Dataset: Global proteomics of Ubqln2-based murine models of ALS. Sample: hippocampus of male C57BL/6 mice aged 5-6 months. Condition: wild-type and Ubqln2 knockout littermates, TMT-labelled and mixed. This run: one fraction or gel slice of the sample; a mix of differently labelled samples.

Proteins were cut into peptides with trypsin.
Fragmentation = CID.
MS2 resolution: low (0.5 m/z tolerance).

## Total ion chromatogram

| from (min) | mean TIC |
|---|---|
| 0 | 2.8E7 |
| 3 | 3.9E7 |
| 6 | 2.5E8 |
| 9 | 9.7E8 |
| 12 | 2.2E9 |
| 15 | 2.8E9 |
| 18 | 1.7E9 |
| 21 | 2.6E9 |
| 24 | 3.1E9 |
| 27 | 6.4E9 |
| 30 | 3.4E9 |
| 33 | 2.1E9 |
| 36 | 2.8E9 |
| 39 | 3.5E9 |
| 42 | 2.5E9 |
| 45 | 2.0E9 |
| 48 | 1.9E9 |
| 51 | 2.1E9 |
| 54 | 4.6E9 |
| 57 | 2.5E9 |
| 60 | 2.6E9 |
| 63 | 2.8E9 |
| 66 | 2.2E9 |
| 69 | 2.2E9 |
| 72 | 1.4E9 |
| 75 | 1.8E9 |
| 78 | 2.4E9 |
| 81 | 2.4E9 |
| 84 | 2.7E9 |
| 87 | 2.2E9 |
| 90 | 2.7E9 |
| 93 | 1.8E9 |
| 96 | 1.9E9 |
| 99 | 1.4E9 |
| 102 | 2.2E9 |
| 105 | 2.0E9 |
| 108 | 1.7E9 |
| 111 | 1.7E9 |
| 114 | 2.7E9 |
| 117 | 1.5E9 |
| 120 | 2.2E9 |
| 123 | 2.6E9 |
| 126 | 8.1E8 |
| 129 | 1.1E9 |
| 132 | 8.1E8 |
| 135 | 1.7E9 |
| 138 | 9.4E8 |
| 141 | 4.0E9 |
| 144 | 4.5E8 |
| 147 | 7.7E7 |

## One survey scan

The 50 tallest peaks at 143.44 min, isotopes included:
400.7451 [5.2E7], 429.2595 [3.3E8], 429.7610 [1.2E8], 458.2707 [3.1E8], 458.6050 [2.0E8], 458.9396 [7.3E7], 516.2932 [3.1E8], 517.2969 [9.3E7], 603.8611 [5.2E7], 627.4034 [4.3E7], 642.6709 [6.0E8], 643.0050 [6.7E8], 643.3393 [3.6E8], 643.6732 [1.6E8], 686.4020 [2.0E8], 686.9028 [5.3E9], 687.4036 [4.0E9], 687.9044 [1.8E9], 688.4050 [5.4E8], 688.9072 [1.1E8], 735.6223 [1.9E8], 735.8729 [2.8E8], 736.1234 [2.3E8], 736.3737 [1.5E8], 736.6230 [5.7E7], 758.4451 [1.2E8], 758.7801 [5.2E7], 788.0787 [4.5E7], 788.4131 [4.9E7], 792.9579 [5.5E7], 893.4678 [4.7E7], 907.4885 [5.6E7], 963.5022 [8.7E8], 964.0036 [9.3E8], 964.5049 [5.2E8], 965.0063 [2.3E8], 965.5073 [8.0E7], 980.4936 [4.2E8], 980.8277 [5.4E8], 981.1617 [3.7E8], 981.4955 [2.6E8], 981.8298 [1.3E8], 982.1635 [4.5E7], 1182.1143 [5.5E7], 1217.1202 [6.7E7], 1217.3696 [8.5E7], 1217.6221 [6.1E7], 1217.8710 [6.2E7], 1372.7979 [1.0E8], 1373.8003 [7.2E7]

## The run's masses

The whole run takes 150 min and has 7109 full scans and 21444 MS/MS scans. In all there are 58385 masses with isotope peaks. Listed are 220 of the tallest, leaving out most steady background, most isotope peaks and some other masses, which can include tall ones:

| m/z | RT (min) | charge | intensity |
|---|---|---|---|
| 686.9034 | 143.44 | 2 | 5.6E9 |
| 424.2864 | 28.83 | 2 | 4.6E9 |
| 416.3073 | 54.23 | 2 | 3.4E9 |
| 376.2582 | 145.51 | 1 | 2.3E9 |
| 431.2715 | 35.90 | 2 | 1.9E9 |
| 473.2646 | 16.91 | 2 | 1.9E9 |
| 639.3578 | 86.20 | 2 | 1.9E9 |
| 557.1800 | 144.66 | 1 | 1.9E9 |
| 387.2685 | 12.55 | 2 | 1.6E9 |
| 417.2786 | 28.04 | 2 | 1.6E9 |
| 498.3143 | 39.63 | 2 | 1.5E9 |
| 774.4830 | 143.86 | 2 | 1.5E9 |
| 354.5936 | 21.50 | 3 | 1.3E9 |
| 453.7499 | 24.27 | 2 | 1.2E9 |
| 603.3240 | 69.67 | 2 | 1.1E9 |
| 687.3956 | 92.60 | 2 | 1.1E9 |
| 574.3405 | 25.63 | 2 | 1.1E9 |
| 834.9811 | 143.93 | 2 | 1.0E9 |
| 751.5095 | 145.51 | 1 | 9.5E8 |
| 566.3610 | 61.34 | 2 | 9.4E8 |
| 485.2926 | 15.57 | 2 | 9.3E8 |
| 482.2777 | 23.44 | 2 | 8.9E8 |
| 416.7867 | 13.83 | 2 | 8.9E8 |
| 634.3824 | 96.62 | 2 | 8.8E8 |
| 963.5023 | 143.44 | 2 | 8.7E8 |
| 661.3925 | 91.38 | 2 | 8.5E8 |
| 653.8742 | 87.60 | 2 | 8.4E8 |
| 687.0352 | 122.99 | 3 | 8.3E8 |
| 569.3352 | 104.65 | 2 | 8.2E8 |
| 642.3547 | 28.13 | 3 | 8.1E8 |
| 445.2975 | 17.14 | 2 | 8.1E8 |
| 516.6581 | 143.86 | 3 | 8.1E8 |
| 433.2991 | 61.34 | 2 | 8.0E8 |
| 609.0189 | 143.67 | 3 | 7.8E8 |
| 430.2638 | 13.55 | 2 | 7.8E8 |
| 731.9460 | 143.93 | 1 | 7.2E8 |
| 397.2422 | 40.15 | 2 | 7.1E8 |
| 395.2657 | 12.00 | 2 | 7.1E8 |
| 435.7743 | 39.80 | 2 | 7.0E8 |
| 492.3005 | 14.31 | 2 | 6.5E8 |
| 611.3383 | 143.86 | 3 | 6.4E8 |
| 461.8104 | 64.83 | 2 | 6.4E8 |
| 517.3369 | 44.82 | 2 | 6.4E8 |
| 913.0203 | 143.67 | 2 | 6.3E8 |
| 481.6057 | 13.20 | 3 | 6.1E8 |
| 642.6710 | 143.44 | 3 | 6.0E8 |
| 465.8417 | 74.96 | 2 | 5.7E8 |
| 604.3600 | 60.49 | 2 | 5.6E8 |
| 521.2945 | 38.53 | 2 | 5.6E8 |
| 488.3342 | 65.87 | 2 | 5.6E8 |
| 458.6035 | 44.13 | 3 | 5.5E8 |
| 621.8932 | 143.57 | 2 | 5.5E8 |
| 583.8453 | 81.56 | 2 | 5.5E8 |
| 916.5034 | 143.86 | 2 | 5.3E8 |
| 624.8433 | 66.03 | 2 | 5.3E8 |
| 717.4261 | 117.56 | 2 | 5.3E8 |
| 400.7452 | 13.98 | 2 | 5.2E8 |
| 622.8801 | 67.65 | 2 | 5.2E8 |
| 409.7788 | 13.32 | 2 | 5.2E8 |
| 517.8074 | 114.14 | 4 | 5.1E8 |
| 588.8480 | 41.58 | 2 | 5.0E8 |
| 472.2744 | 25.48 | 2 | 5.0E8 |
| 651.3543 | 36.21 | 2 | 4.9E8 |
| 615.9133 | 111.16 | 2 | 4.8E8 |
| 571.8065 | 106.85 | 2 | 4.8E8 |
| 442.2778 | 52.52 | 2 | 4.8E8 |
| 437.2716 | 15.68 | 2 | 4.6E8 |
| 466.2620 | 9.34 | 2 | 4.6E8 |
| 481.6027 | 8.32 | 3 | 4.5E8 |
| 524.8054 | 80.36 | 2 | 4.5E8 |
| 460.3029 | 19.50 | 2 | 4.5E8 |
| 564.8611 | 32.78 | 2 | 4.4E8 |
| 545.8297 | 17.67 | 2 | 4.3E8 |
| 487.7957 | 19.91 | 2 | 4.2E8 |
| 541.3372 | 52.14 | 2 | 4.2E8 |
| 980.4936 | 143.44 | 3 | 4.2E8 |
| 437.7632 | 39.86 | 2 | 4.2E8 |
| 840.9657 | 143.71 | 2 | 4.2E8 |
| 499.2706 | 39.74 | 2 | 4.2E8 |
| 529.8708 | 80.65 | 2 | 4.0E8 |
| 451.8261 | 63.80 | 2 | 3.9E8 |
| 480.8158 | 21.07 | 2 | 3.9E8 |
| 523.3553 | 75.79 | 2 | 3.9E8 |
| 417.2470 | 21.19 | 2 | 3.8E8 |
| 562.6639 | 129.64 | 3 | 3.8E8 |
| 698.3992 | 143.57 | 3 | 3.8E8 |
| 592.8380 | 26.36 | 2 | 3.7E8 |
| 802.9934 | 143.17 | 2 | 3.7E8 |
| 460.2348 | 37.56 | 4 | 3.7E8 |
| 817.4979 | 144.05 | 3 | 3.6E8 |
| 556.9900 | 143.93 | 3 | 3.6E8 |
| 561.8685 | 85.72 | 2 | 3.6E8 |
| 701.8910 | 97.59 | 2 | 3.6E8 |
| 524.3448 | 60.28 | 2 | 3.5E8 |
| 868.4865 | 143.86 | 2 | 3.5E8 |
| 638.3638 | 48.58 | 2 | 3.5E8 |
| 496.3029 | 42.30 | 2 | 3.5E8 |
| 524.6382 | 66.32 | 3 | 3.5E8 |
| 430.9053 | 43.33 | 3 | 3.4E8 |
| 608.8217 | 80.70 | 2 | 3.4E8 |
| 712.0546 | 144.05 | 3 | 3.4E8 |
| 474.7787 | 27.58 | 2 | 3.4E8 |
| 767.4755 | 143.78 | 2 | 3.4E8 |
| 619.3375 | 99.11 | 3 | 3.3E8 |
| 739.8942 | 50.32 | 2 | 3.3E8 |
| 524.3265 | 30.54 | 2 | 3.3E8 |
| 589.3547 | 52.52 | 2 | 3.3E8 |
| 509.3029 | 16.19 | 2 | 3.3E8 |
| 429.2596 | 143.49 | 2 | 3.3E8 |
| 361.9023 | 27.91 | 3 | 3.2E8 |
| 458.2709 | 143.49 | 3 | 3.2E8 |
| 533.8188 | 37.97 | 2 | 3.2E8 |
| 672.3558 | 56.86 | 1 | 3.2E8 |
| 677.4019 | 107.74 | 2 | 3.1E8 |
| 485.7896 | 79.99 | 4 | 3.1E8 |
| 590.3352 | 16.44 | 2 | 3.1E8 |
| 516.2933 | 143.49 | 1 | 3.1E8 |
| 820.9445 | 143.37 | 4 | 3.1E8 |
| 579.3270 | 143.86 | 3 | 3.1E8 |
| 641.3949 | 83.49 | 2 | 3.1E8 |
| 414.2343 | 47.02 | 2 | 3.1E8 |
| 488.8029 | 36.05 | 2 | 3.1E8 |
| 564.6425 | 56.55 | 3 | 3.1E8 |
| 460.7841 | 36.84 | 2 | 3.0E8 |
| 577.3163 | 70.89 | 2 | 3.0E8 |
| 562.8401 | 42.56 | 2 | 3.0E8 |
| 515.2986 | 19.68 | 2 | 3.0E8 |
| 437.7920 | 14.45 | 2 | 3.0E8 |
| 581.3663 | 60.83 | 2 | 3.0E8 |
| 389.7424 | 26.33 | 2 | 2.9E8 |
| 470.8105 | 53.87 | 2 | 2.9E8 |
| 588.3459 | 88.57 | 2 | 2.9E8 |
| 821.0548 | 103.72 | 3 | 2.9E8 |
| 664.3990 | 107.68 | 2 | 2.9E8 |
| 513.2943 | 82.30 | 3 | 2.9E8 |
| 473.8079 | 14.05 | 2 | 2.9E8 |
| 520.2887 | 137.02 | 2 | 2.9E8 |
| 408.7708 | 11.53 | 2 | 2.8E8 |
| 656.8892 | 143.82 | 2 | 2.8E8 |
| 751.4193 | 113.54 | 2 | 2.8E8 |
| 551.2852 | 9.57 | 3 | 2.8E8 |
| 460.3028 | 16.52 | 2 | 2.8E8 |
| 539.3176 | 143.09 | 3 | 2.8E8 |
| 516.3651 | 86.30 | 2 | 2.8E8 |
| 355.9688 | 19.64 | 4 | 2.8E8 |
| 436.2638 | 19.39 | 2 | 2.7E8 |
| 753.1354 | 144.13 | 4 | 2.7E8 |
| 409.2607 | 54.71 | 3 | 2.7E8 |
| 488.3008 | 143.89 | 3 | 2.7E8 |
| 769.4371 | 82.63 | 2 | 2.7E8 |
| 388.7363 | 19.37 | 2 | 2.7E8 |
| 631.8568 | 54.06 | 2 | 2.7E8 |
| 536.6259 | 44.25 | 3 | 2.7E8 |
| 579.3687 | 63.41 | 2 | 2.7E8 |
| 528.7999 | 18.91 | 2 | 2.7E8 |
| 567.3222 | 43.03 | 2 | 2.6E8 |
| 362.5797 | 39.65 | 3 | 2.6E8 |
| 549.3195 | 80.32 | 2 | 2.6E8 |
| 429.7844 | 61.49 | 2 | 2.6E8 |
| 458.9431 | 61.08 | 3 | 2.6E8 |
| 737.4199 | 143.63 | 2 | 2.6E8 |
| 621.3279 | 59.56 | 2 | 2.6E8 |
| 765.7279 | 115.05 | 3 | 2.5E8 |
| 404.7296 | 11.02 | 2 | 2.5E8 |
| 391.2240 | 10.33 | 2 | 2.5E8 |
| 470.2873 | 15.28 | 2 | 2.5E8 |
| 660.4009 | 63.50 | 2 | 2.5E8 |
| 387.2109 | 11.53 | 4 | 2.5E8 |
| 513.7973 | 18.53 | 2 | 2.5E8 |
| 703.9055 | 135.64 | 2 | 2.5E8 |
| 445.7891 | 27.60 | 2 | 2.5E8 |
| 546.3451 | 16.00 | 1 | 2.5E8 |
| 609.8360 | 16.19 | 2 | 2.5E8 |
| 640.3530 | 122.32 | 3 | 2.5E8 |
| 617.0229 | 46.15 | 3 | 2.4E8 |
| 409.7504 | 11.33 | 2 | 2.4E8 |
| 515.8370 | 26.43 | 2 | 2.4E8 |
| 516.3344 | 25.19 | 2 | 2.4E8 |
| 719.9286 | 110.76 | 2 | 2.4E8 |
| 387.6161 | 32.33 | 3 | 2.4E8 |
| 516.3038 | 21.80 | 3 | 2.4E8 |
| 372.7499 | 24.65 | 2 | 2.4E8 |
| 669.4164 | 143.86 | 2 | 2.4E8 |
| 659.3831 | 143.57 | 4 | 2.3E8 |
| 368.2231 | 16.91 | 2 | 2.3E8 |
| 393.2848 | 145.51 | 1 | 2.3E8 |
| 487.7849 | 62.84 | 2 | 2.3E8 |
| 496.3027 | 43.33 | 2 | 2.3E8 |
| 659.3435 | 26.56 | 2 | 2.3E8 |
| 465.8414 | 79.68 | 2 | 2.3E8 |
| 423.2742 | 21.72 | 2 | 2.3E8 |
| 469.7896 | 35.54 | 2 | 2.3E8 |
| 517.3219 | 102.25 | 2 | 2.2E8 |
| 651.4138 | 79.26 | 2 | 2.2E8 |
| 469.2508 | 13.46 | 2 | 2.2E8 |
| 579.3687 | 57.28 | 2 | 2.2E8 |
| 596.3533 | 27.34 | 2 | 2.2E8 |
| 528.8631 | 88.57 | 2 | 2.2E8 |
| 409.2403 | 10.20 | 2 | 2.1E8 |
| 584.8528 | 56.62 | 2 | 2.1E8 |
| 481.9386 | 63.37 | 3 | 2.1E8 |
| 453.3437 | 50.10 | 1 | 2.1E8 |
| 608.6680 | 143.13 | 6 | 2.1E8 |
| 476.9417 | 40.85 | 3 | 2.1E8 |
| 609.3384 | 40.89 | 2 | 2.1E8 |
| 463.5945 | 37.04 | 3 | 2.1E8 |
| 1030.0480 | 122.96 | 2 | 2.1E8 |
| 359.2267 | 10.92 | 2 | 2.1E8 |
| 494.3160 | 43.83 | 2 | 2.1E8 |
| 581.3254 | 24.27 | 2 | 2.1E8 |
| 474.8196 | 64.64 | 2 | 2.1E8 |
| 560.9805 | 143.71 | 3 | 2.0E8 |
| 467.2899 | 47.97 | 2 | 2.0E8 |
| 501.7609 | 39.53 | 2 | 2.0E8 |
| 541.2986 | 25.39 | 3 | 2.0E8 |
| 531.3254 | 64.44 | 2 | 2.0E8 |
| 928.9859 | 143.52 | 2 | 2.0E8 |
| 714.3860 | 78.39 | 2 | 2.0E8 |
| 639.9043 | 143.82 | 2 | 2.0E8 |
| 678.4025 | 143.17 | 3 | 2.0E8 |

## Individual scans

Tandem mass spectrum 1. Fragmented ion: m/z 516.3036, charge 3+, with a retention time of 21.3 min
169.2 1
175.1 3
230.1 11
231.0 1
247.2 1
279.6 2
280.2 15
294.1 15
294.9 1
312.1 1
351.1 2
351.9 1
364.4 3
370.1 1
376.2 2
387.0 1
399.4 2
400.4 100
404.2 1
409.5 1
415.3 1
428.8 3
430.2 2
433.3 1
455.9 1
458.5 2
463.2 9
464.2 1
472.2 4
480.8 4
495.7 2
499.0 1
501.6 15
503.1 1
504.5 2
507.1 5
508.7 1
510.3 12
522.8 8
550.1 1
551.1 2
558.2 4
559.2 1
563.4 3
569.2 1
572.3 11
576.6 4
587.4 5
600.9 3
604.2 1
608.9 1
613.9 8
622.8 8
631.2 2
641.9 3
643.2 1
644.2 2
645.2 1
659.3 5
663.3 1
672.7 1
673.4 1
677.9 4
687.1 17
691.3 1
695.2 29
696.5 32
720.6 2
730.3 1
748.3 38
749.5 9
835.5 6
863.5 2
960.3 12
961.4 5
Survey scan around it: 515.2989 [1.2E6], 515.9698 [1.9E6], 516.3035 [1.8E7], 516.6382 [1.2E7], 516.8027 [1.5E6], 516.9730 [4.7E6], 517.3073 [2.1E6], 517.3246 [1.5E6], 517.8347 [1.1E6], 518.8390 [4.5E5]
Peak annotations: y1 at 175.1, b3++ at 400.4, b4++ at 428.8, b5-H2O++ at 463.2, y9++ at 480.8, parent-H2O+++ at 510.3, b6++ at 522.8, b7-H2O++ at 563.4, b7++ at 572.3, b1 at 587.4, b8-H2O++ at 613.9, b8++ at 622.8, b9-H2O++ at 677.9, b9++ at 687.1, y7 at 748.3, y7 13C at 749.5, y9 at 960.3, y9 13C at 961.4
ID: (+229.16)-K(+229.16)PDGSTVTQR
Confidence: high

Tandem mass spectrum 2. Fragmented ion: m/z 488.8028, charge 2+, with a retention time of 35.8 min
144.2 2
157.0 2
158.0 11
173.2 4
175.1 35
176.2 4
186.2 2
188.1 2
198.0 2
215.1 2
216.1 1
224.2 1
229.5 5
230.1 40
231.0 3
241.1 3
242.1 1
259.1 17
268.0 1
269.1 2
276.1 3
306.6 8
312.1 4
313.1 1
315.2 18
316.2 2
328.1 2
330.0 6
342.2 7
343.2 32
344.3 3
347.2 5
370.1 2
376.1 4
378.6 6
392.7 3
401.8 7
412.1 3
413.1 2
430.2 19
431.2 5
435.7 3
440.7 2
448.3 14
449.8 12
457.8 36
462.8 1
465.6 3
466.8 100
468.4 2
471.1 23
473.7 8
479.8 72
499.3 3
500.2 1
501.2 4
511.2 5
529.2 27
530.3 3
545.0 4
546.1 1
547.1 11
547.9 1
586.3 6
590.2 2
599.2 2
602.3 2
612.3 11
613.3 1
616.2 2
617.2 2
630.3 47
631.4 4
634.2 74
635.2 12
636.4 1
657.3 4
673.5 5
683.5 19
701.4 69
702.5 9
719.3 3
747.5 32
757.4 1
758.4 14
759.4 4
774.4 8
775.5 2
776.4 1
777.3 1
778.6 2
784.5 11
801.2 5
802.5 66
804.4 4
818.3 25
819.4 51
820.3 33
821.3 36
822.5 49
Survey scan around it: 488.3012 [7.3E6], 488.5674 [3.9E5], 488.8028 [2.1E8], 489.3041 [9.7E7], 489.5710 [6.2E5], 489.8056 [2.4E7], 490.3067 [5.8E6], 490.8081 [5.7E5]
Peak annotations: y1-NH3 at 158.0, y1 at 175.1, y2-NH3 at 259.1, y2 at 276.1, a1 at 315.2, b1 at 343.2, y3 at 347.2, b2-H2O at 412.1, b2 or y4-H2O at 430.2, y4 at 448.3, parent-H2O++ at 479.8, a3 at 501.2, b3-H2O at 511.2, b3 or y5-H2O at 529.2, b4-H2O at 612.3, b4-H2O 13C at 613.3, b4 at 630.3, b4 13C at 631.4, y6 at 634.2, y6 13C at 635.2, b5-H2O at 683.5, b5 at 701.4, b5 13C at 702.5, a6 at 774.4, b6-H2O at 784.5, b6 at 802.5
ID: (+229.16)-LSVTATR
Confidence: high

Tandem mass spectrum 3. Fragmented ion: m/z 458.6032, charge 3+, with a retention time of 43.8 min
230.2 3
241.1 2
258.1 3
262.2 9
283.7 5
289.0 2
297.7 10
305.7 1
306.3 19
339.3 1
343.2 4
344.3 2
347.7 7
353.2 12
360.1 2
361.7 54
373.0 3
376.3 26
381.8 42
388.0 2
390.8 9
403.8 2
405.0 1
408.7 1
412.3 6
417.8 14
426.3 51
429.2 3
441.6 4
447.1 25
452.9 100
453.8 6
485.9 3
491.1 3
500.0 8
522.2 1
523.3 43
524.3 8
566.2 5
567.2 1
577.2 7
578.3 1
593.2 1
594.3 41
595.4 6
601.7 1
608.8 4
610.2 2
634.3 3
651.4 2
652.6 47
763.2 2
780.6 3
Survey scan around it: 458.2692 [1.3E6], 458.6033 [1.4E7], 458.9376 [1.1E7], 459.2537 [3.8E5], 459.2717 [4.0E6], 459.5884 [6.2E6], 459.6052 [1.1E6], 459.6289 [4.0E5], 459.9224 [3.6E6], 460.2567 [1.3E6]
Peak annotations: y2++ at 262.2, b3++ at 297.7, b1 at 343.2, b4-NH3++ or b4-H2O++ at 353.2, b4++ at 361.7, y1 at 376.3, y4++ at 390.8, b5++ at 426.3, a2 at 429.2, parent-H2O+++ at 452.9, b6++ at 500.0, y2 at 523.3, y2 13C at 524.3, b3 at 594.3, b3 13C at 595.4, y3-H2O at 634.3, y3 at 652.6, y4 at 780.6
ID: (+229.16)-LNHQEFK(+229.16)
Confidence: high

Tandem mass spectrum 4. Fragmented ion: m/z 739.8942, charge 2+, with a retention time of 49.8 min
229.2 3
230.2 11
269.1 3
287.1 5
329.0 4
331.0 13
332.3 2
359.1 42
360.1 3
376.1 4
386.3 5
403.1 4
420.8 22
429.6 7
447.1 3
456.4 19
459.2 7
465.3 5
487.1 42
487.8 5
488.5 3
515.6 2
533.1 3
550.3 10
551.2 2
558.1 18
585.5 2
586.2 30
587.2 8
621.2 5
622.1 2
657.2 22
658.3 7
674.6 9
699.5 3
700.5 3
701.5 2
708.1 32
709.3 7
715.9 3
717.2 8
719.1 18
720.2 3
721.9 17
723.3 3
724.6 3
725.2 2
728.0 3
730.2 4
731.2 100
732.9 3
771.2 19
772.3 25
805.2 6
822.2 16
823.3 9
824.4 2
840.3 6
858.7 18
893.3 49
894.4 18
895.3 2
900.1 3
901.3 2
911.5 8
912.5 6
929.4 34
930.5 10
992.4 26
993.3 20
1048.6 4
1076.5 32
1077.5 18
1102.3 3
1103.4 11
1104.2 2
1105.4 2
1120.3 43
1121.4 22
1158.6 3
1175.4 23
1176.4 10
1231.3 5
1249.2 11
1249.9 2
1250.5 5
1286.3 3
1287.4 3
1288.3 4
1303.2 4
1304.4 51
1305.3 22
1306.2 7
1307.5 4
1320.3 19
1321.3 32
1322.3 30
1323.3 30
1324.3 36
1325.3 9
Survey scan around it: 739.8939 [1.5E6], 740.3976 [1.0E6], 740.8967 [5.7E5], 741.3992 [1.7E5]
Peak annotations: a1 at 331.0, b1 at 359.1, b1 13C at 360.1, y3 at 403.1, y8++ at 447.1, a2 at 459.2, b2 at 487.1, y4-NH3 at 533.1, y4 at 550.3, y4 13C at 551.2, a3 at 558.1, b3 at 586.2, b3 13C at 587.2, y5 at 621.2, y5 13C at 622.1, b4 at 657.2, b4 13C at 658.3, y6 at 708.1, y6 13C at 709.3, parent-H2O++ at 731.2, b5 at 771.2, y7-NH3 at 805.2, y7 at 822.2, y7 13C at 823.3, b6-H2O at 840.3, y8 at 893.3, y8 13C at 894.4, b7 at 929.4, b7 13C at 930.5, y9 at 992.4, y9 13C at 993.3, b8 at 1076.5, b8 13C at 1077.5, y10-NH3 at 1103.4, y10-NH3 13C at 1104.2, y10 at 1120.3, y10 13C at 1121.4, b9 at 1175.4, b9 13C at 1176.4, b10 at 1304.4, b10 13C at 1305.3
ID: (+229.16)-EQVANSAFVER
Confidence: high

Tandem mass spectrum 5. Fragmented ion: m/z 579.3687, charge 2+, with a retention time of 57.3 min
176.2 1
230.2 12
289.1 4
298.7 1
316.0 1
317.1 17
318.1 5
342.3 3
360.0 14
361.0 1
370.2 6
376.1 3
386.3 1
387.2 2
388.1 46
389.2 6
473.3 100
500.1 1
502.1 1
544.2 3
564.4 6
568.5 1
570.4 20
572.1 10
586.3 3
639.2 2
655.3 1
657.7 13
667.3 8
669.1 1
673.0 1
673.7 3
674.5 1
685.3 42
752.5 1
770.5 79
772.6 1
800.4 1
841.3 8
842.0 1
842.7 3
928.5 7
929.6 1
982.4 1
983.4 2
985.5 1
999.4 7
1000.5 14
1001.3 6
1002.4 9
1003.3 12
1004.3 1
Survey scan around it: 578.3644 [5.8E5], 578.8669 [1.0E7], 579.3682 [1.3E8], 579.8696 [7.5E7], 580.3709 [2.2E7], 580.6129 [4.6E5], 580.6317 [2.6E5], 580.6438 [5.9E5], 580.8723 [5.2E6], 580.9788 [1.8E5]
Peak annotations: a1 at 289.1, b1 at 317.1, a2 at 360.0, b2-H2O at 370.2, y1 at 376.1, b2 at 388.1, b2 13C at 389.2, y2 at 473.3, a4 at 544.2, parent-H2O++ at 570.4, b4 at 572.1, y3 at 586.3, b5-H2O at 667.3, b5 at 685.3, y5 at 770.5, y6 at 841.3
ID: (+229.16)-SAPSIPK(+229.16)
Confidence: fairly high
Also possible: (+229.16)-SAPSLPK(+229.16) [very low]

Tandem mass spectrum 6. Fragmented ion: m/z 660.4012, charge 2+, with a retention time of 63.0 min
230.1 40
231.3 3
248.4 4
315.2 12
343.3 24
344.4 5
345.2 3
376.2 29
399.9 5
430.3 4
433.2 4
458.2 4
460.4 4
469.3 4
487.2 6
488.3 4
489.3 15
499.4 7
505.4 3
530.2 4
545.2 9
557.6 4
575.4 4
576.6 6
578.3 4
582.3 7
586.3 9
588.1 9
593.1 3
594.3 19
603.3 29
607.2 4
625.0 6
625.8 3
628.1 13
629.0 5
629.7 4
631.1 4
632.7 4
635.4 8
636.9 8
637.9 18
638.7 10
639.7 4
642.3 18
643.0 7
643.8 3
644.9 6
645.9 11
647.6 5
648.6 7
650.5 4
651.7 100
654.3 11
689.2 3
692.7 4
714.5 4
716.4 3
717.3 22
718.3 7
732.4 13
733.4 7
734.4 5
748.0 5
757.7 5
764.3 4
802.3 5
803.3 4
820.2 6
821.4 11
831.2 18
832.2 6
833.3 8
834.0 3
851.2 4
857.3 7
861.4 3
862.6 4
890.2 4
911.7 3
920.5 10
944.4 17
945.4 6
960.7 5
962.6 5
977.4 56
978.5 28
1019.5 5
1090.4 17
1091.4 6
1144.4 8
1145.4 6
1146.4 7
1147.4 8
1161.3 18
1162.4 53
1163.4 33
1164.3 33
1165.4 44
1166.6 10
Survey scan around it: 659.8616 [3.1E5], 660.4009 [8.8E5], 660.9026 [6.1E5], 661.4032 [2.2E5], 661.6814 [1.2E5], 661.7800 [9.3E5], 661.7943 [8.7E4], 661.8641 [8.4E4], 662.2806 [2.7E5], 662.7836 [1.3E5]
Peak annotations: a1 at 315.2, b1 at 343.3, y1 at 376.2, b3 at 487.2, y2 at 489.3, y3-NH3 at 586.3, y3 at 603.3, parent-H2O++ at 651.7, b5 at 717.3, b5 13C at 718.3, y4 at 732.4, y4 13C at 733.4, b6 at 831.2, b6 13C at 832.2, y6 at 920.5, b7 at 944.4, b7 13C at 945.4, y7 at 977.4, y7 13C at 978.5
ID: (+229.16)-IGSTENLK(+229.16)
Confidence: high

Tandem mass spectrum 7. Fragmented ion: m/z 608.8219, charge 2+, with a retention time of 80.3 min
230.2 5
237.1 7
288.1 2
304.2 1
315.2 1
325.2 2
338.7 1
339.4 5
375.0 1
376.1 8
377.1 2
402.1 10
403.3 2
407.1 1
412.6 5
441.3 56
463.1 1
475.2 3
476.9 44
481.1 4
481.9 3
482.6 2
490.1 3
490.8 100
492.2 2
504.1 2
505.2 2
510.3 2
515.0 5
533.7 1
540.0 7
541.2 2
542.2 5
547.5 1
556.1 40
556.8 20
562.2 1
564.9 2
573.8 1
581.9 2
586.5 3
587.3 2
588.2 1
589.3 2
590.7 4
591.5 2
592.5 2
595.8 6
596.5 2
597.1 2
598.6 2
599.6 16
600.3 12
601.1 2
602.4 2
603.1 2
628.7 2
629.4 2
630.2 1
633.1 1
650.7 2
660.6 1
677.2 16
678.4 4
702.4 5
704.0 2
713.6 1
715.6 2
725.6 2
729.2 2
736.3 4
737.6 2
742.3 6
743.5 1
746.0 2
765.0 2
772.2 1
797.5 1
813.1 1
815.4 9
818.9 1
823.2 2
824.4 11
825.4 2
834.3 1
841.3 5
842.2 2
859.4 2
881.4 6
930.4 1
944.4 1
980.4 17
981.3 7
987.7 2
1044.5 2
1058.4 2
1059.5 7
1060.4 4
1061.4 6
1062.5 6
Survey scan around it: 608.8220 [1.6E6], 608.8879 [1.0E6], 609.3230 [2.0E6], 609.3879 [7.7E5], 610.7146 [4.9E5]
Peak annotations: y2 at 237.1, b6++ at 441.3, b2 at 481.1, b7++ at 490.8, y5 at 540.0, y5 13C at 541.2, b8++ at 556.1, parent-H2O++ at 599.6, b4 at 677.2, y7 at 736.3, b5 at 824.4, b5 13C at 825.4, b6 at 881.4, b7 at 980.4, b7 13C at 981.3
ID: (+229.16)-HNPVFGVMS
Confidence: fairly high

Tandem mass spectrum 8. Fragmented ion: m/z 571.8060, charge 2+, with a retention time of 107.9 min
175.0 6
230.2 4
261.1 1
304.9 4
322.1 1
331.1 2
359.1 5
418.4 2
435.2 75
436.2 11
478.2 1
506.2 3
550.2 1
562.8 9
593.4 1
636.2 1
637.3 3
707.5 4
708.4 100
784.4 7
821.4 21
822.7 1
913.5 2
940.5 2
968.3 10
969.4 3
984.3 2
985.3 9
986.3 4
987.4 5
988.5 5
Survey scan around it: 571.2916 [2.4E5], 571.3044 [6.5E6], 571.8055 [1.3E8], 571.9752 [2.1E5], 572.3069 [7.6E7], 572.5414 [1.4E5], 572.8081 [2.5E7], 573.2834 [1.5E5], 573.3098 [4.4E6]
Peak annotations: y1 at 175.0, y2 at 322.1, a1 at 331.1, b1 at 359.1, y3 at 435.2, y3 13C at 436.2, a2 at 478.2, b2 at 506.2, parent-H2O++ at 562.8, y5 at 637.3, b4 at 708.4, y6 at 784.4, b5 at 821.4, b6 at 968.3, b6 13C at 969.4
ID: (+229.16)-EFSDIFR
Confidence: high

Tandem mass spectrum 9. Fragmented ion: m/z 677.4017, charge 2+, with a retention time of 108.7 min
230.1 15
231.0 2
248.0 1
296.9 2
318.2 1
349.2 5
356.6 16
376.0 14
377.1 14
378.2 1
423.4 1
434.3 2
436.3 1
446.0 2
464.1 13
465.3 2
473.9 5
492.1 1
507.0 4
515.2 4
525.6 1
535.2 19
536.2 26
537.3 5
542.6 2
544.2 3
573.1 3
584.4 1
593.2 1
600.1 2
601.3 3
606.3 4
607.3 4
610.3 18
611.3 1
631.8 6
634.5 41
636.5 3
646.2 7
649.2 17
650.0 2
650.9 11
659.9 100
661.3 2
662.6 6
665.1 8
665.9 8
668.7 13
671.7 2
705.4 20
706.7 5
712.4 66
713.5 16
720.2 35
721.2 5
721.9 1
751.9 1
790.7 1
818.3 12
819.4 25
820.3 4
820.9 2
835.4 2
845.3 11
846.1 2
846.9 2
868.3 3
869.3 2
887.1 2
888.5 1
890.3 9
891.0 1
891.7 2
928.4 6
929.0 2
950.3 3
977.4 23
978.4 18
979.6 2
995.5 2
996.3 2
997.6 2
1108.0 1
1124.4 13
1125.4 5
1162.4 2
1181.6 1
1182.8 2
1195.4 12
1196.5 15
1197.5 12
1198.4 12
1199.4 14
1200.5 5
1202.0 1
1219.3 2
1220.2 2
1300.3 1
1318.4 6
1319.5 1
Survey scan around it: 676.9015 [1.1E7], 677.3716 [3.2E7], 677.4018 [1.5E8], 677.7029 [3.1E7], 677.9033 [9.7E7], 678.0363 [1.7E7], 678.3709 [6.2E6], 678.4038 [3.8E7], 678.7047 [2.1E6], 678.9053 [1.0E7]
Peak annotations: a1 at 349.2, y1 at 376.0, b1 at 377.1, b1 13C at 378.2, b2 at 464.1, b2 13C at 465.3, a3 at 507.0, b3 at 535.2, y2 at 536.2, y2 13C at 537.3, a4 at 606.3, y3 at 649.2, b5 at 705.4, y4 at 720.2, y4 13C at 721.2, b6 at 818.3, y5 at 819.4, y5 13C at 820.3, y6 at 890.3, a7 at 950.3, y7 at 977.4
ID: (+229.16)-FSAVALC(+57.02)K(+229.16)
Confidence: high

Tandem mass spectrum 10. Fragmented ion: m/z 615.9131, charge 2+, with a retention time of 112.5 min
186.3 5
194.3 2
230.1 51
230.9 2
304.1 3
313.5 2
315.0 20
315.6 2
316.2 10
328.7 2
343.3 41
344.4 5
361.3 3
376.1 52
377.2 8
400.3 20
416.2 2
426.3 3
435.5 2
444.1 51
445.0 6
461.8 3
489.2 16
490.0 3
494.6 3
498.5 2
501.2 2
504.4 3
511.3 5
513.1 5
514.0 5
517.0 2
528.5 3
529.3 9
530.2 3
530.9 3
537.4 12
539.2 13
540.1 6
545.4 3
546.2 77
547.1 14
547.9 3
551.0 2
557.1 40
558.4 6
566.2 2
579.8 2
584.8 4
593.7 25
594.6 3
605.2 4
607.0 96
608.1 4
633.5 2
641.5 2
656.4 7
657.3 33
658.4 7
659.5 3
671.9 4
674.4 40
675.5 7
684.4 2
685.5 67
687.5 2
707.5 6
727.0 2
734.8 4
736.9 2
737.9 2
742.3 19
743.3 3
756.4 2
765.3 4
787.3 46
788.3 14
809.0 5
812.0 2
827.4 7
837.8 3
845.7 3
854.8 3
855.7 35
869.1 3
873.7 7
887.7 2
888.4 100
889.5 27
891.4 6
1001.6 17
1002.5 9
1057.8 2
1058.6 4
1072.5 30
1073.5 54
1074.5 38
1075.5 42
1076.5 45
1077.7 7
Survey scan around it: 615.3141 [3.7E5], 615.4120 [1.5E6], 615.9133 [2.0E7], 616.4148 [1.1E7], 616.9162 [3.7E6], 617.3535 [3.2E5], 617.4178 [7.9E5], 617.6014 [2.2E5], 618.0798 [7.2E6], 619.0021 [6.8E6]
Peak annotations: a1 at 315.0, b1 at 343.3, y1 at 376.1, y1 13C at 377.2, a2 at 416.2, b2 at 444.1, b2 13C at 445.0, y2 at 489.2, a3 at 529.3, b3-H2O at 539.2, b3-H2O 13C at 540.1, y3 at 546.2, y3 13C at 547.1, b3 at 557.1, parent-H2O++ at 607.0, y4 at 674.4, y4 13C at 675.5, b4 at 685.5, b5 at 742.3, b5 13C at 743.3, y5 at 787.3, y5 13C at 788.3, y6 at 888.4, y6 13C at 889.5
ID: (+229.16)-LTIQGLK(+229.16)
Confidence: low
Also possible: (+229.16)-LTLQGLK(+229.16) [very low]

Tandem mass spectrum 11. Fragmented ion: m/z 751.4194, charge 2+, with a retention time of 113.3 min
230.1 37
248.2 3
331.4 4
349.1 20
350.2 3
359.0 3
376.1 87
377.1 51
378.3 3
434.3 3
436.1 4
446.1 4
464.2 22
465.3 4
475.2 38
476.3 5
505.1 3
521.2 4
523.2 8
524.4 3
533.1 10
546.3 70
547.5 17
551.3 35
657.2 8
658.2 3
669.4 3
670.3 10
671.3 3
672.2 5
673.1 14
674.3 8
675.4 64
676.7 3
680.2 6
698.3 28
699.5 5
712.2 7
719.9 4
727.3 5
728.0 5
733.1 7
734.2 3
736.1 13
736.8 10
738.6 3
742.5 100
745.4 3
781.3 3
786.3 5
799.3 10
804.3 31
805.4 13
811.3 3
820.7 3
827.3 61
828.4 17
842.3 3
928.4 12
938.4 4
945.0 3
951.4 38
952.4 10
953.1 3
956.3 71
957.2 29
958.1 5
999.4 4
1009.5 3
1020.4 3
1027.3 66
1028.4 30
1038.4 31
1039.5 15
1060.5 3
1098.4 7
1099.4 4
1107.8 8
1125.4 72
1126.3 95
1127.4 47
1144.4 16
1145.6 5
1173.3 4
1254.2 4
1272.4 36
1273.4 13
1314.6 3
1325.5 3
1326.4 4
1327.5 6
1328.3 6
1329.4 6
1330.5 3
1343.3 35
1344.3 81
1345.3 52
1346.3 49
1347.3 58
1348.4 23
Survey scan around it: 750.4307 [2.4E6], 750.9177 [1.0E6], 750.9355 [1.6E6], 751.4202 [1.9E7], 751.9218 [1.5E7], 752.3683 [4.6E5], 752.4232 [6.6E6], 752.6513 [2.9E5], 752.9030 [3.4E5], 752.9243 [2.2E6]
Peak annotations: a1 at 349.1, y1 at 376.1, a2 at 436.1, b2-H2O at 446.1, b2 at 464.2, b2 13C at 465.3, y2 at 475.2, a3 at 523.2, b3-H2O at 533.1, y3 at 546.3, b3 at 551.3, y4-H2O at 657.2, y4 at 675.4, b4-H2O at 680.2, b4 at 698.3, parent-H2O++ at 742.5, y5-H2O at 786.3, a5 at 799.3, y5 at 804.3, y5 13C at 805.4, b5 at 827.3, b5 13C at 828.4, y6 at 951.4, y6 13C at 952.4, b6 at 956.3, b6 13C at 957.2, a7 at 999.4, y7-H2O at 1020.4, b7 at 1027.3, b7 13C at 1028.4, y7 at 1038.4, y7 13C at 1039.5, a8 at 1098.4, y8 at 1125.4, b8 at 1126.3, b8 13C at 1127.4
ID: (+229.16)-FSSFEEAVK(+229.16)
Confidence: high

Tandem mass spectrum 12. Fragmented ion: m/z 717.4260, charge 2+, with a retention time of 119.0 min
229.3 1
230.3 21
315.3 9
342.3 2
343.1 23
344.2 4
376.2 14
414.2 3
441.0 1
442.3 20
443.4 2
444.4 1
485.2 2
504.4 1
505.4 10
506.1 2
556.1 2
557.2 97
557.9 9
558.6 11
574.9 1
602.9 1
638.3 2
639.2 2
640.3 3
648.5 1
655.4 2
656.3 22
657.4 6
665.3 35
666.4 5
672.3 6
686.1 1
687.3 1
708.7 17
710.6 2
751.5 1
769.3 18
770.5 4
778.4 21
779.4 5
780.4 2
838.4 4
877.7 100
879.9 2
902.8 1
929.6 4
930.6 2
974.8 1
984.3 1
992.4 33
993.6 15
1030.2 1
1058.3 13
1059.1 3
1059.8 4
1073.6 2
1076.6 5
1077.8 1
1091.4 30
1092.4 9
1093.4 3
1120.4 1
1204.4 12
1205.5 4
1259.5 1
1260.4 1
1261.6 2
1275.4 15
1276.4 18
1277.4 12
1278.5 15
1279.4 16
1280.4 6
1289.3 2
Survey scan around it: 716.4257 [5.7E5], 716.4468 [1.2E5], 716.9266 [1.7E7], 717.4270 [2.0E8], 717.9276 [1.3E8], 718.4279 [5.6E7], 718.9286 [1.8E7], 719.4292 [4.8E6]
Peak annotations: a1 at 315.3, b1 at 343.1, y1 at 376.2, a2 at 414.2, b2 at 442.3, b2 13C at 443.4, y2 at 505.4, b3 at 557.2, b4-H2O at 638.3, b4 at 656.3, b4 13C at 657.4, y3 at 665.3, y3 13C at 666.4, b5 at 769.3, y4 at 778.4, y4 13C at 779.4, y5 at 877.7, b6 at 929.6, b6 13C at 930.6, y6 at 992.4, b7 at 1058.3, y7-H2O at 1073.6, y7 at 1091.4, y7 13C at 1092.4
ID: (+229.16)-LVDVIC(+57.02)EK(+229.16)
Confidence: high

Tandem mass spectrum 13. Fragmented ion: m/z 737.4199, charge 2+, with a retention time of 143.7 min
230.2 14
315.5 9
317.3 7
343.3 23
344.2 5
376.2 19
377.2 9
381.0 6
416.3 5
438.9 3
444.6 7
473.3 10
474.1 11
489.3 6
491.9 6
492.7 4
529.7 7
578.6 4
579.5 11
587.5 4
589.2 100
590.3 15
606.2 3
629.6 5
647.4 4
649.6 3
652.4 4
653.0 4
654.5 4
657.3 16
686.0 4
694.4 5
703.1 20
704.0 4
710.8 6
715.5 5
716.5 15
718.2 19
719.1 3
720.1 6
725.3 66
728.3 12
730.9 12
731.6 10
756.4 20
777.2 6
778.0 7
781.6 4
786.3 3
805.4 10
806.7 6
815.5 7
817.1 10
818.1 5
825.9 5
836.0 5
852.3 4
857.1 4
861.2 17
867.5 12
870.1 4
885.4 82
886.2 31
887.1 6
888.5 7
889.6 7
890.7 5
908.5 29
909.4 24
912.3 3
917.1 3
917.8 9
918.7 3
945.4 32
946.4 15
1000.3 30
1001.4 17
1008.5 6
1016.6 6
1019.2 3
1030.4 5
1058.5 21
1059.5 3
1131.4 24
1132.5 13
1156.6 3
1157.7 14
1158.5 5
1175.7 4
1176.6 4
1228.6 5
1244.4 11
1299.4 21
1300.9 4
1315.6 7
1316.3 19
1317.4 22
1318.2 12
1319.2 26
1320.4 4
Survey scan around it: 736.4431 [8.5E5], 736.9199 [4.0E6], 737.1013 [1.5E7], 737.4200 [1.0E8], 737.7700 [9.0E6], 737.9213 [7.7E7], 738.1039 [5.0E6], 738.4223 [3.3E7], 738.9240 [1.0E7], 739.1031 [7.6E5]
Peak annotations: y3 at 317.3, b1 at 343.3, b2 at 474.1, b3 at 589.2, b3 13C at 590.3, y7 at 657.3, b4 at 718.2, b4 13C at 719.1, parent-H2O++ at 728.3, y8 at 756.4, b5 at 817.1, b5 13C at 818.1, y9-H2O at 867.5, y9 at 885.4, y9 13C at 886.2, b6 at 888.5, b7 at 945.4, b7 13C at 946.4, y10 at 1000.3, y10 13C at 1001.4, b8 at 1058.5, b8 13C at 1059.5, y11 at 1131.4, y11 13C at 1132.5, b9 at 1157.7, b9 13C at 1158.5, b10 at 1228.6
ID: (+229.16)-LMDEVAGIVAAR
Confidence: high

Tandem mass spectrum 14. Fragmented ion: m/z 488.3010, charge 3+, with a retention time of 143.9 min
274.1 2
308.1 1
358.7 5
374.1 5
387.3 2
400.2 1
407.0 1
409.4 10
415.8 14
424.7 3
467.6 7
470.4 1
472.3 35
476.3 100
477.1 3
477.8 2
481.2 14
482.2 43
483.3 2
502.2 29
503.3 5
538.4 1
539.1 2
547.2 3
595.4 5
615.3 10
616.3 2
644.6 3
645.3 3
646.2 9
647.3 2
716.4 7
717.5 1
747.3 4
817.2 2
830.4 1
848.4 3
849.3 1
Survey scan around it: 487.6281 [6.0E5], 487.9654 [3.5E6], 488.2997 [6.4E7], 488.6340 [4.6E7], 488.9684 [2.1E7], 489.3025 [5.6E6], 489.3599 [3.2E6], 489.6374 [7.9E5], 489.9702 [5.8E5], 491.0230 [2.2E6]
Peak annotations: y2 at 274.1, y6++ at 358.7, b5++ at 374.1, y7++ at 409.4, b6-H2O++ at 415.8, b6++ at 424.7, b2-H2O or b7-H2O++ at 472.3, b7++ at 481.2, parent-H2O+++ at 482.2, y4 at 502.2, y4 13C at 503.3, b3 at 547.2, b9++ at 595.4, y5 at 615.3, y5 13C at 616.3, b4 at 646.2, b4 13C at 647.3, y6 at 716.4, y6 13C at 717.5, b5 at 747.3, b6 at 848.4, b6 13C at 849.3
ID: (+229.16)-IFGVTTLDIVR
Confidence: high

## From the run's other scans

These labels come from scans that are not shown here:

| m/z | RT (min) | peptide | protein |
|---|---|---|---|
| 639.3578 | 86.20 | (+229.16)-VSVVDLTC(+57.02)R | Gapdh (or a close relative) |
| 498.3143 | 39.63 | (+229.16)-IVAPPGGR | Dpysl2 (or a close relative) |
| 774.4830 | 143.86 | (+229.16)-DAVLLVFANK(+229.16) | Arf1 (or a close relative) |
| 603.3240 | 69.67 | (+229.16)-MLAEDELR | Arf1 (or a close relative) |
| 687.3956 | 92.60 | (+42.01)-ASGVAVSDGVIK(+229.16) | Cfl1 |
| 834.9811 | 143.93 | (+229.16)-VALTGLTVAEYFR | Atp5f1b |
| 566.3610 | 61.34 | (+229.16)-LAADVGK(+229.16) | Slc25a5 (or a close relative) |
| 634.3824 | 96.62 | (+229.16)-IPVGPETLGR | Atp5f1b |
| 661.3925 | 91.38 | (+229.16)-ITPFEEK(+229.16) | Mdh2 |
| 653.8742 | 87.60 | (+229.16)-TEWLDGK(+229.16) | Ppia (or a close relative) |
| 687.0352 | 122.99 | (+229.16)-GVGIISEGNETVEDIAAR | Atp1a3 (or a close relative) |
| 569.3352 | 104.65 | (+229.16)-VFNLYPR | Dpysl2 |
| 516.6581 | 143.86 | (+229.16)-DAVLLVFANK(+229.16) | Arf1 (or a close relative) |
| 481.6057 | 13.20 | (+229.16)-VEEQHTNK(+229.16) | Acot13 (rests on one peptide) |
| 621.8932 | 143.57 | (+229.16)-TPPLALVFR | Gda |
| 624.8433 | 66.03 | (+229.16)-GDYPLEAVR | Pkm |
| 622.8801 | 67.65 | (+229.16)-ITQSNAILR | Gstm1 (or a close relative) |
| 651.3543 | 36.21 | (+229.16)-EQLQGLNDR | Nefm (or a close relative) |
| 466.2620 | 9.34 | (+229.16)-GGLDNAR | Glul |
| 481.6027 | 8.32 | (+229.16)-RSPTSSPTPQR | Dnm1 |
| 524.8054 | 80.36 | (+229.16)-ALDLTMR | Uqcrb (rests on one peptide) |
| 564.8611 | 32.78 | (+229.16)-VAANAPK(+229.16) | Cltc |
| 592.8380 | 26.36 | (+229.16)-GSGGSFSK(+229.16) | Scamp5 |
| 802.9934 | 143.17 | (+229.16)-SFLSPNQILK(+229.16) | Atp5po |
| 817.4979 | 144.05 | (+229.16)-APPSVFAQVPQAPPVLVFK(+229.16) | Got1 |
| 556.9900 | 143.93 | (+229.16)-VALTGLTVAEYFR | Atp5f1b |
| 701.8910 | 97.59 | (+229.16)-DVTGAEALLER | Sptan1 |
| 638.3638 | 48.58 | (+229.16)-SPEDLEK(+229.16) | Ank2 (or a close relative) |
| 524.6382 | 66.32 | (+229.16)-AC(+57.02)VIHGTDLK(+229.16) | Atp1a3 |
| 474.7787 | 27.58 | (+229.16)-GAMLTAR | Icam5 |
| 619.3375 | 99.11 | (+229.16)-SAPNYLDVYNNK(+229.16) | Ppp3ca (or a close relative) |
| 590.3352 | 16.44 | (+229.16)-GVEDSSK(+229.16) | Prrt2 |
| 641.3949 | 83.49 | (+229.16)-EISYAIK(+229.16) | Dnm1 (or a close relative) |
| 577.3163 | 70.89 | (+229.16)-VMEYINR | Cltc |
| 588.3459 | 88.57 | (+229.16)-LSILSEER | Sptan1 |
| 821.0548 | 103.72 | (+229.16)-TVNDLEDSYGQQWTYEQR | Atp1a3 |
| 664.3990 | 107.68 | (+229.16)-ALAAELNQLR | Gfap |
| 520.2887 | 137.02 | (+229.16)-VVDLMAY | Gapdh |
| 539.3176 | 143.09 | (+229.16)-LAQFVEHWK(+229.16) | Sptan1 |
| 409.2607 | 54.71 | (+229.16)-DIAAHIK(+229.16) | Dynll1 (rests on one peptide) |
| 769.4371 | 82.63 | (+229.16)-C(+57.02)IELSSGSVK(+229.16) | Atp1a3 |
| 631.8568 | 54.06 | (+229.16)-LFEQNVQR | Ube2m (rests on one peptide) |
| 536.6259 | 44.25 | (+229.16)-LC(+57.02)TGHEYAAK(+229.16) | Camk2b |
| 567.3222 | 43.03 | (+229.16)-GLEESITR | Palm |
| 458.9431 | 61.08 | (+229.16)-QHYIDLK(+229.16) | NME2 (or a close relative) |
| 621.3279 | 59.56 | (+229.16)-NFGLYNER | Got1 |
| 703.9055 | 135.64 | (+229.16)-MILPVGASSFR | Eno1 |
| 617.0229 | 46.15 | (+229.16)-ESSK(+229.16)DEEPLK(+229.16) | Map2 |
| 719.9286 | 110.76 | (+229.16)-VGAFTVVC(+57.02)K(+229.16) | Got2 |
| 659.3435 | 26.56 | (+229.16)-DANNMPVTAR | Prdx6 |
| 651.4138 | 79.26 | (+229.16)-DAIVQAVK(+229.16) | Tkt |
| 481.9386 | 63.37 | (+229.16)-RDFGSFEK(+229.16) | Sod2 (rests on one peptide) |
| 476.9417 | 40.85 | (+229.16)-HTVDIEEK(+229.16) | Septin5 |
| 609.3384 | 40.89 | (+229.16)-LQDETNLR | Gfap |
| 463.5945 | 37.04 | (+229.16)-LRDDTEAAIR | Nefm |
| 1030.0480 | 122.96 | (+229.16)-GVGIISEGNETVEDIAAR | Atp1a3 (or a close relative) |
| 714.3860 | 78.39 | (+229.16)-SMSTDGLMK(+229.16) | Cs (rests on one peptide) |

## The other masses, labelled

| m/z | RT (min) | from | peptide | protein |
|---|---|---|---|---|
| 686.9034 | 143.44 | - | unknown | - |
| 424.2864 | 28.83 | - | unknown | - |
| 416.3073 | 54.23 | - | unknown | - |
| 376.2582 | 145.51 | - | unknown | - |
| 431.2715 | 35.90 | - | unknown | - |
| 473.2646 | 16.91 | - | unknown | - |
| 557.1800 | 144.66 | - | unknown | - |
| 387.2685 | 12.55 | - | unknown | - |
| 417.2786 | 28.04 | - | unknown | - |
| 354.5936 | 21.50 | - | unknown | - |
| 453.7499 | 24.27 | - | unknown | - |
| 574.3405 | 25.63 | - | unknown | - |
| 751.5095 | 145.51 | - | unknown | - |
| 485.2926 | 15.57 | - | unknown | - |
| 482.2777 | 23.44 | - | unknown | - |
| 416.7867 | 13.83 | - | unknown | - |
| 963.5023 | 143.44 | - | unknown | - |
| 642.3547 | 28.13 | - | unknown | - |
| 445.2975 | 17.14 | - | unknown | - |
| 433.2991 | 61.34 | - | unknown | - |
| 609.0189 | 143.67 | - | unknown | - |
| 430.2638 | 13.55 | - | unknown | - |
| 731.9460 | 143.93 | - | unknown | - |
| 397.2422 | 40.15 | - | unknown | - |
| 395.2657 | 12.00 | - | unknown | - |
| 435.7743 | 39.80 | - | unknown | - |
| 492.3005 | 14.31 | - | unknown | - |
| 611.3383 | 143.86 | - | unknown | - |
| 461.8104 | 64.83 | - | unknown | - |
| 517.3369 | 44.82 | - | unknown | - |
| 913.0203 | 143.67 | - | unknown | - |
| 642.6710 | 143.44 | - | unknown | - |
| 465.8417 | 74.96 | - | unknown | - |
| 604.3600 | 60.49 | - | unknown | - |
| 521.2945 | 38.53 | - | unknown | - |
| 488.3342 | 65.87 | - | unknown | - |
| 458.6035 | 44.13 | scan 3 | (+229.16)-LNHQEFK(+229.16) | Sptan1 |
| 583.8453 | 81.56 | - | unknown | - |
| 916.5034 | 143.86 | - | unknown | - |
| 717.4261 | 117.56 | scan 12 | (+229.16)-LVDVIC(+57.02)EK(+229.16) | Rab3a (or a close relative) |
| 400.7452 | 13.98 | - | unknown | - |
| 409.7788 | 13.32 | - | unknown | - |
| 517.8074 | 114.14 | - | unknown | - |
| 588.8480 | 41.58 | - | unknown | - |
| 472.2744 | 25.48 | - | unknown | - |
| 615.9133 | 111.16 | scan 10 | (+229.16)-LTIQGLK(+229.16) (I or L uncertain) | Aco2 (or a close relative) |
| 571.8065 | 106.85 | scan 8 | (+229.16)-EFSDIFR | Nsf |
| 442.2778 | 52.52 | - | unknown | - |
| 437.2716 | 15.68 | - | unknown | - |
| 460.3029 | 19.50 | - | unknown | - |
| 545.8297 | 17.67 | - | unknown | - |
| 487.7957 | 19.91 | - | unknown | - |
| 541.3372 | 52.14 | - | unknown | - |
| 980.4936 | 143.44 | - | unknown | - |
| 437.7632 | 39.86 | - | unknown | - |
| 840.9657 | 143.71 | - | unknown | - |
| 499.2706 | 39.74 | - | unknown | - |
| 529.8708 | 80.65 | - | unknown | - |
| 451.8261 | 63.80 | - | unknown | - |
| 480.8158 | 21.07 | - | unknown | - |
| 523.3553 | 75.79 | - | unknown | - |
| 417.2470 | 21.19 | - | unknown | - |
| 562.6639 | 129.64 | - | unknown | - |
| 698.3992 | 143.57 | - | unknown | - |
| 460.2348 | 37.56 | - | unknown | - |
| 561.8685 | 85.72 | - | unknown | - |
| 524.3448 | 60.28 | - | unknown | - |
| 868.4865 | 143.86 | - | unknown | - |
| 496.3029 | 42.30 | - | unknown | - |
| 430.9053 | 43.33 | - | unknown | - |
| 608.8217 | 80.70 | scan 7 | (+229.16)-HNPVFGVMS | Actr3 (or a close relative) |
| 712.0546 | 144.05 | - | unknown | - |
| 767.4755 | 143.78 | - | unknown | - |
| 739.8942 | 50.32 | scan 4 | (+229.16)-EQVANSAFVER | Hsp90ab1 (or a close relative) |
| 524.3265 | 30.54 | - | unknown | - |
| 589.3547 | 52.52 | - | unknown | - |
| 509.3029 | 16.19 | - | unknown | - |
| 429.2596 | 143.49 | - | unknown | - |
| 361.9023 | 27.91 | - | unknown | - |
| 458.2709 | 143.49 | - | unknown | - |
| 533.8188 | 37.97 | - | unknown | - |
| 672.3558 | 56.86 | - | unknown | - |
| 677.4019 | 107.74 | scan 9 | (+229.16)-FSAVALC(+57.02)K(+229.16) | Uchl1 |
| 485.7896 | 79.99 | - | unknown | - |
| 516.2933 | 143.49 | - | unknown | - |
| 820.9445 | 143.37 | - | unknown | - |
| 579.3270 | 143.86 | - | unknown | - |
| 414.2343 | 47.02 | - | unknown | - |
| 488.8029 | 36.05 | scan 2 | (+229.16)-LSVTATR | Uqcrc2 (or a close relative) |
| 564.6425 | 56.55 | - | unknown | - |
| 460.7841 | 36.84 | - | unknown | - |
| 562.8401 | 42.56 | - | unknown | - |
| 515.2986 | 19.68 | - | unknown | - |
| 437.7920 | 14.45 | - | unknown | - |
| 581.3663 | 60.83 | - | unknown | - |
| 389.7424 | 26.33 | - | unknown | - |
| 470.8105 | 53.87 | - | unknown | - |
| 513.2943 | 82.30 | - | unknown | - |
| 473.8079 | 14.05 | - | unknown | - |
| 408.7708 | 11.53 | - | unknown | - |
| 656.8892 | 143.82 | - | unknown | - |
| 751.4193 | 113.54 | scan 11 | (+229.16)-FSSFEEAVK(+229.16) | Ptprz1 |
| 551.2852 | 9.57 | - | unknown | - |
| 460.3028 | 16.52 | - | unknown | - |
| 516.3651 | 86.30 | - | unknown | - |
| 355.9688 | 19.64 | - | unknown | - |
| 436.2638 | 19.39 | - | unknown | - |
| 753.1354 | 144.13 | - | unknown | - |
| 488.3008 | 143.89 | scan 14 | (+229.16)-IFGVTTLDIVR | Mdh2 |
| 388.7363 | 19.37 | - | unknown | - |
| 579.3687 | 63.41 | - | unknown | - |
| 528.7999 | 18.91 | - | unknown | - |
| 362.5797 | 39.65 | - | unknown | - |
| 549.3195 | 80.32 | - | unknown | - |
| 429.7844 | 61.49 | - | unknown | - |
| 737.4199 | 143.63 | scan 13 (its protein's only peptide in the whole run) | (+229.16)-LMDEVAGIVAAR | Acot7 (rests on one peptide) |
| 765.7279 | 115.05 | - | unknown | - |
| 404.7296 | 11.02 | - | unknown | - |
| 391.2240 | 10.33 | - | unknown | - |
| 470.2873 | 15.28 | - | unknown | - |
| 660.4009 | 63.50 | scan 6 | (+229.16)-IGSTENLK(+229.16) | Mapt |
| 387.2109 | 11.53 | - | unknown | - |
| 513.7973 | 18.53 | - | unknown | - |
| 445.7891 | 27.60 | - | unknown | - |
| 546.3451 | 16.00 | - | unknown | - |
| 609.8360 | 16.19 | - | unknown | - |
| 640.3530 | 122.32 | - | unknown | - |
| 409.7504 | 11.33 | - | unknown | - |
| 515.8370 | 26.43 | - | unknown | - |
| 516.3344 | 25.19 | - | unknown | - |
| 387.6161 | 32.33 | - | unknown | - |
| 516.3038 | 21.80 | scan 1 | (+229.16)-K(+229.16)PDGSTVTQR | Pdxk |
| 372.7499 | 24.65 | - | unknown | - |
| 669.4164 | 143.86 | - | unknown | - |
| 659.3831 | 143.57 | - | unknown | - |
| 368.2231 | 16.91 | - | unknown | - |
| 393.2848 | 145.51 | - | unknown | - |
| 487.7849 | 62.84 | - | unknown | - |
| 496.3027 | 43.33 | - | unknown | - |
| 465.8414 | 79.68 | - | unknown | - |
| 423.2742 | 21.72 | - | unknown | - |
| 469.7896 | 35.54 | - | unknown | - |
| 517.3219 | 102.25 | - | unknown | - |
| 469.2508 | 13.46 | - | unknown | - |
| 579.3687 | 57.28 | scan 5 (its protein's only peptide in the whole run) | (+229.16)-SAPSIPK(+229.16) | Mdh1 (or a close relative) (rests on one peptide) |
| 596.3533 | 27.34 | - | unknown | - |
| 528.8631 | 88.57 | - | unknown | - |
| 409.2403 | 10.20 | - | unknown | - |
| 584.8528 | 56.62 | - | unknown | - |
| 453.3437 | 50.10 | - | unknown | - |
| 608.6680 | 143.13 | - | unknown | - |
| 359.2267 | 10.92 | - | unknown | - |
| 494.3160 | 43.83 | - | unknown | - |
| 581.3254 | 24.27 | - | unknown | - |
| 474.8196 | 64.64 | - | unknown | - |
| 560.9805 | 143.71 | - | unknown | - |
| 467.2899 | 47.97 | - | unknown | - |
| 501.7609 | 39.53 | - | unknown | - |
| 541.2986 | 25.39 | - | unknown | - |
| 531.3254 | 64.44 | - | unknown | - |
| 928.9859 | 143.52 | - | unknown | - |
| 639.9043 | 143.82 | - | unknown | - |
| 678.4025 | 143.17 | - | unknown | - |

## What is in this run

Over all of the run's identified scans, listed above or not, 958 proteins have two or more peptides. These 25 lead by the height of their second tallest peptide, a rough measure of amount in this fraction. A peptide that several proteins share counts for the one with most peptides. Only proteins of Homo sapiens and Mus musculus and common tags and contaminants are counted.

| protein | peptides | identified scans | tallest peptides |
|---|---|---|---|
| ADP-ribosylation factor 1 (Arf1, P84078) (or a close relative) | 3 | 20 | 1.5E9 1.1E9 2.7E7 |
| ATP synthase F(1) complex catalytic subunit beta, mitochondrial (Atp5f1b, P56480) | 7 | 24 | 1.0E9 8.8E8 1.7E7 |
| Dihydropyrimidinase-related protein 2 (Dpysl2, A0AAQ4VMY7) | 8 | 17 | 1.5E9 8.2E8 1.6E7 |
| Spectrin alpha chain, non-erythrocytic 1 (Sptan1, P16546) | 28 | 58 | 6.8E8 5.5E8 3.6E8 |
| Clathrin heavy chain 1 (Cltc, Q68FD5) | 12 | 32 | 6.5E8 4.4E8 3.0E8 |
| Heat shock cognate 71 kDa protein (Hspa8, P63017) | 10 | 18 | 8.6E8 3.9E8 6.6E7 |
| Sodium/potassium-transporting ATPase subunit alpha-3 (Atp1a3, Q6PIC6) | 15 | 46 | 8.3E8 3.5E8 2.9E8 |
| Dynamin-1 (Dnm1, P39053) | 8 | 21 | 4.5E8 3.1E8 1.4E8 |
| Glyceraldehyde-3-phosphate dehydrogenase (Gapdh, P16858) | 3 | 10 | 1.9E9 2.9E8 7.2E5 |
| Malate dehydrogenase, mitochondrial (Mdh2, P08249) | 4 | 6 | 8.5E8 2.7E8 4.7E6 |
| Nucleoside diphosphate kinase B (NME2, P22392, Homo sapiens) (or a close relative) | 3 | 5 | 2.8E8 2.6E8 3.5E7 |
| Aspartate aminotransferase, cytoplasmic (Got1, P05201) | 3 | 4 | 3.6E8 2.6E8 1.2E6 |
| Glial fibrillary acidic protein (Gfap, P03995) | 5 | 24 | 2.9E8 2.1E8 1.8E8 |
| Neurofilament medium polypeptide (Nefm, P08553) | 9 | 20 | 4.9E8 2.1E8 7.6E7 |
| Cofilin-1 (Cfl1, P18760) | 4 | 13 | 1.1E9 1.6E8 7.3E6 |
| ATP synthase peripheral stalk subunit OSCP, mitochondrial (Atp5po, Q9DB20) | 2 | 3 | 3.7E8 1.6E8 |
| Spectrin beta chain, non-erythrocytic 1 (Sptbn1, Q62261) | 18 | 22 | 2.0E8 1.5E8 9.3E7 |
| Glutamine synthetase (Glul, P15105) | 4 | 5 | 4.6E8 1.5E8 5.5E7 |
| Plasma membrane calcium-transporting ATPase 1 (Atp2b1, G5E829) | 7 | 8 | 1.7E8 1.3E8 2.4E7 |
| Neuronal membrane glycoprotein M6-b (Gpm6b, P35803) | 3 | 17 | 1.9E8 1.2E8 1.4E6 |
| Alpha-enolase (Eno1, P17182) | 5 | 6 | 2.5E8 1.2E8 8.1E6 |
| ADP/ATP translocase 2 (Slc25a5, P51881) | 3 | 10 | 9.4E8 9.9E7 6.3E6 |
| A-type potassium channel modulatory protein DPP6 (Dpp6, Q9Z218) | 2 | 3 | 1.0E8 9.5E7 |
| Limbic system-associated membrane protein (Lsamp, Q8BLK3) | 5 | 8 | 9.5E7 9.2E7 2.1E7 |
| Neuronal membrane glycoprotein M6-a (Gpm6a, P35802) | 2 | 7 | 1.2E8 9.2E7 |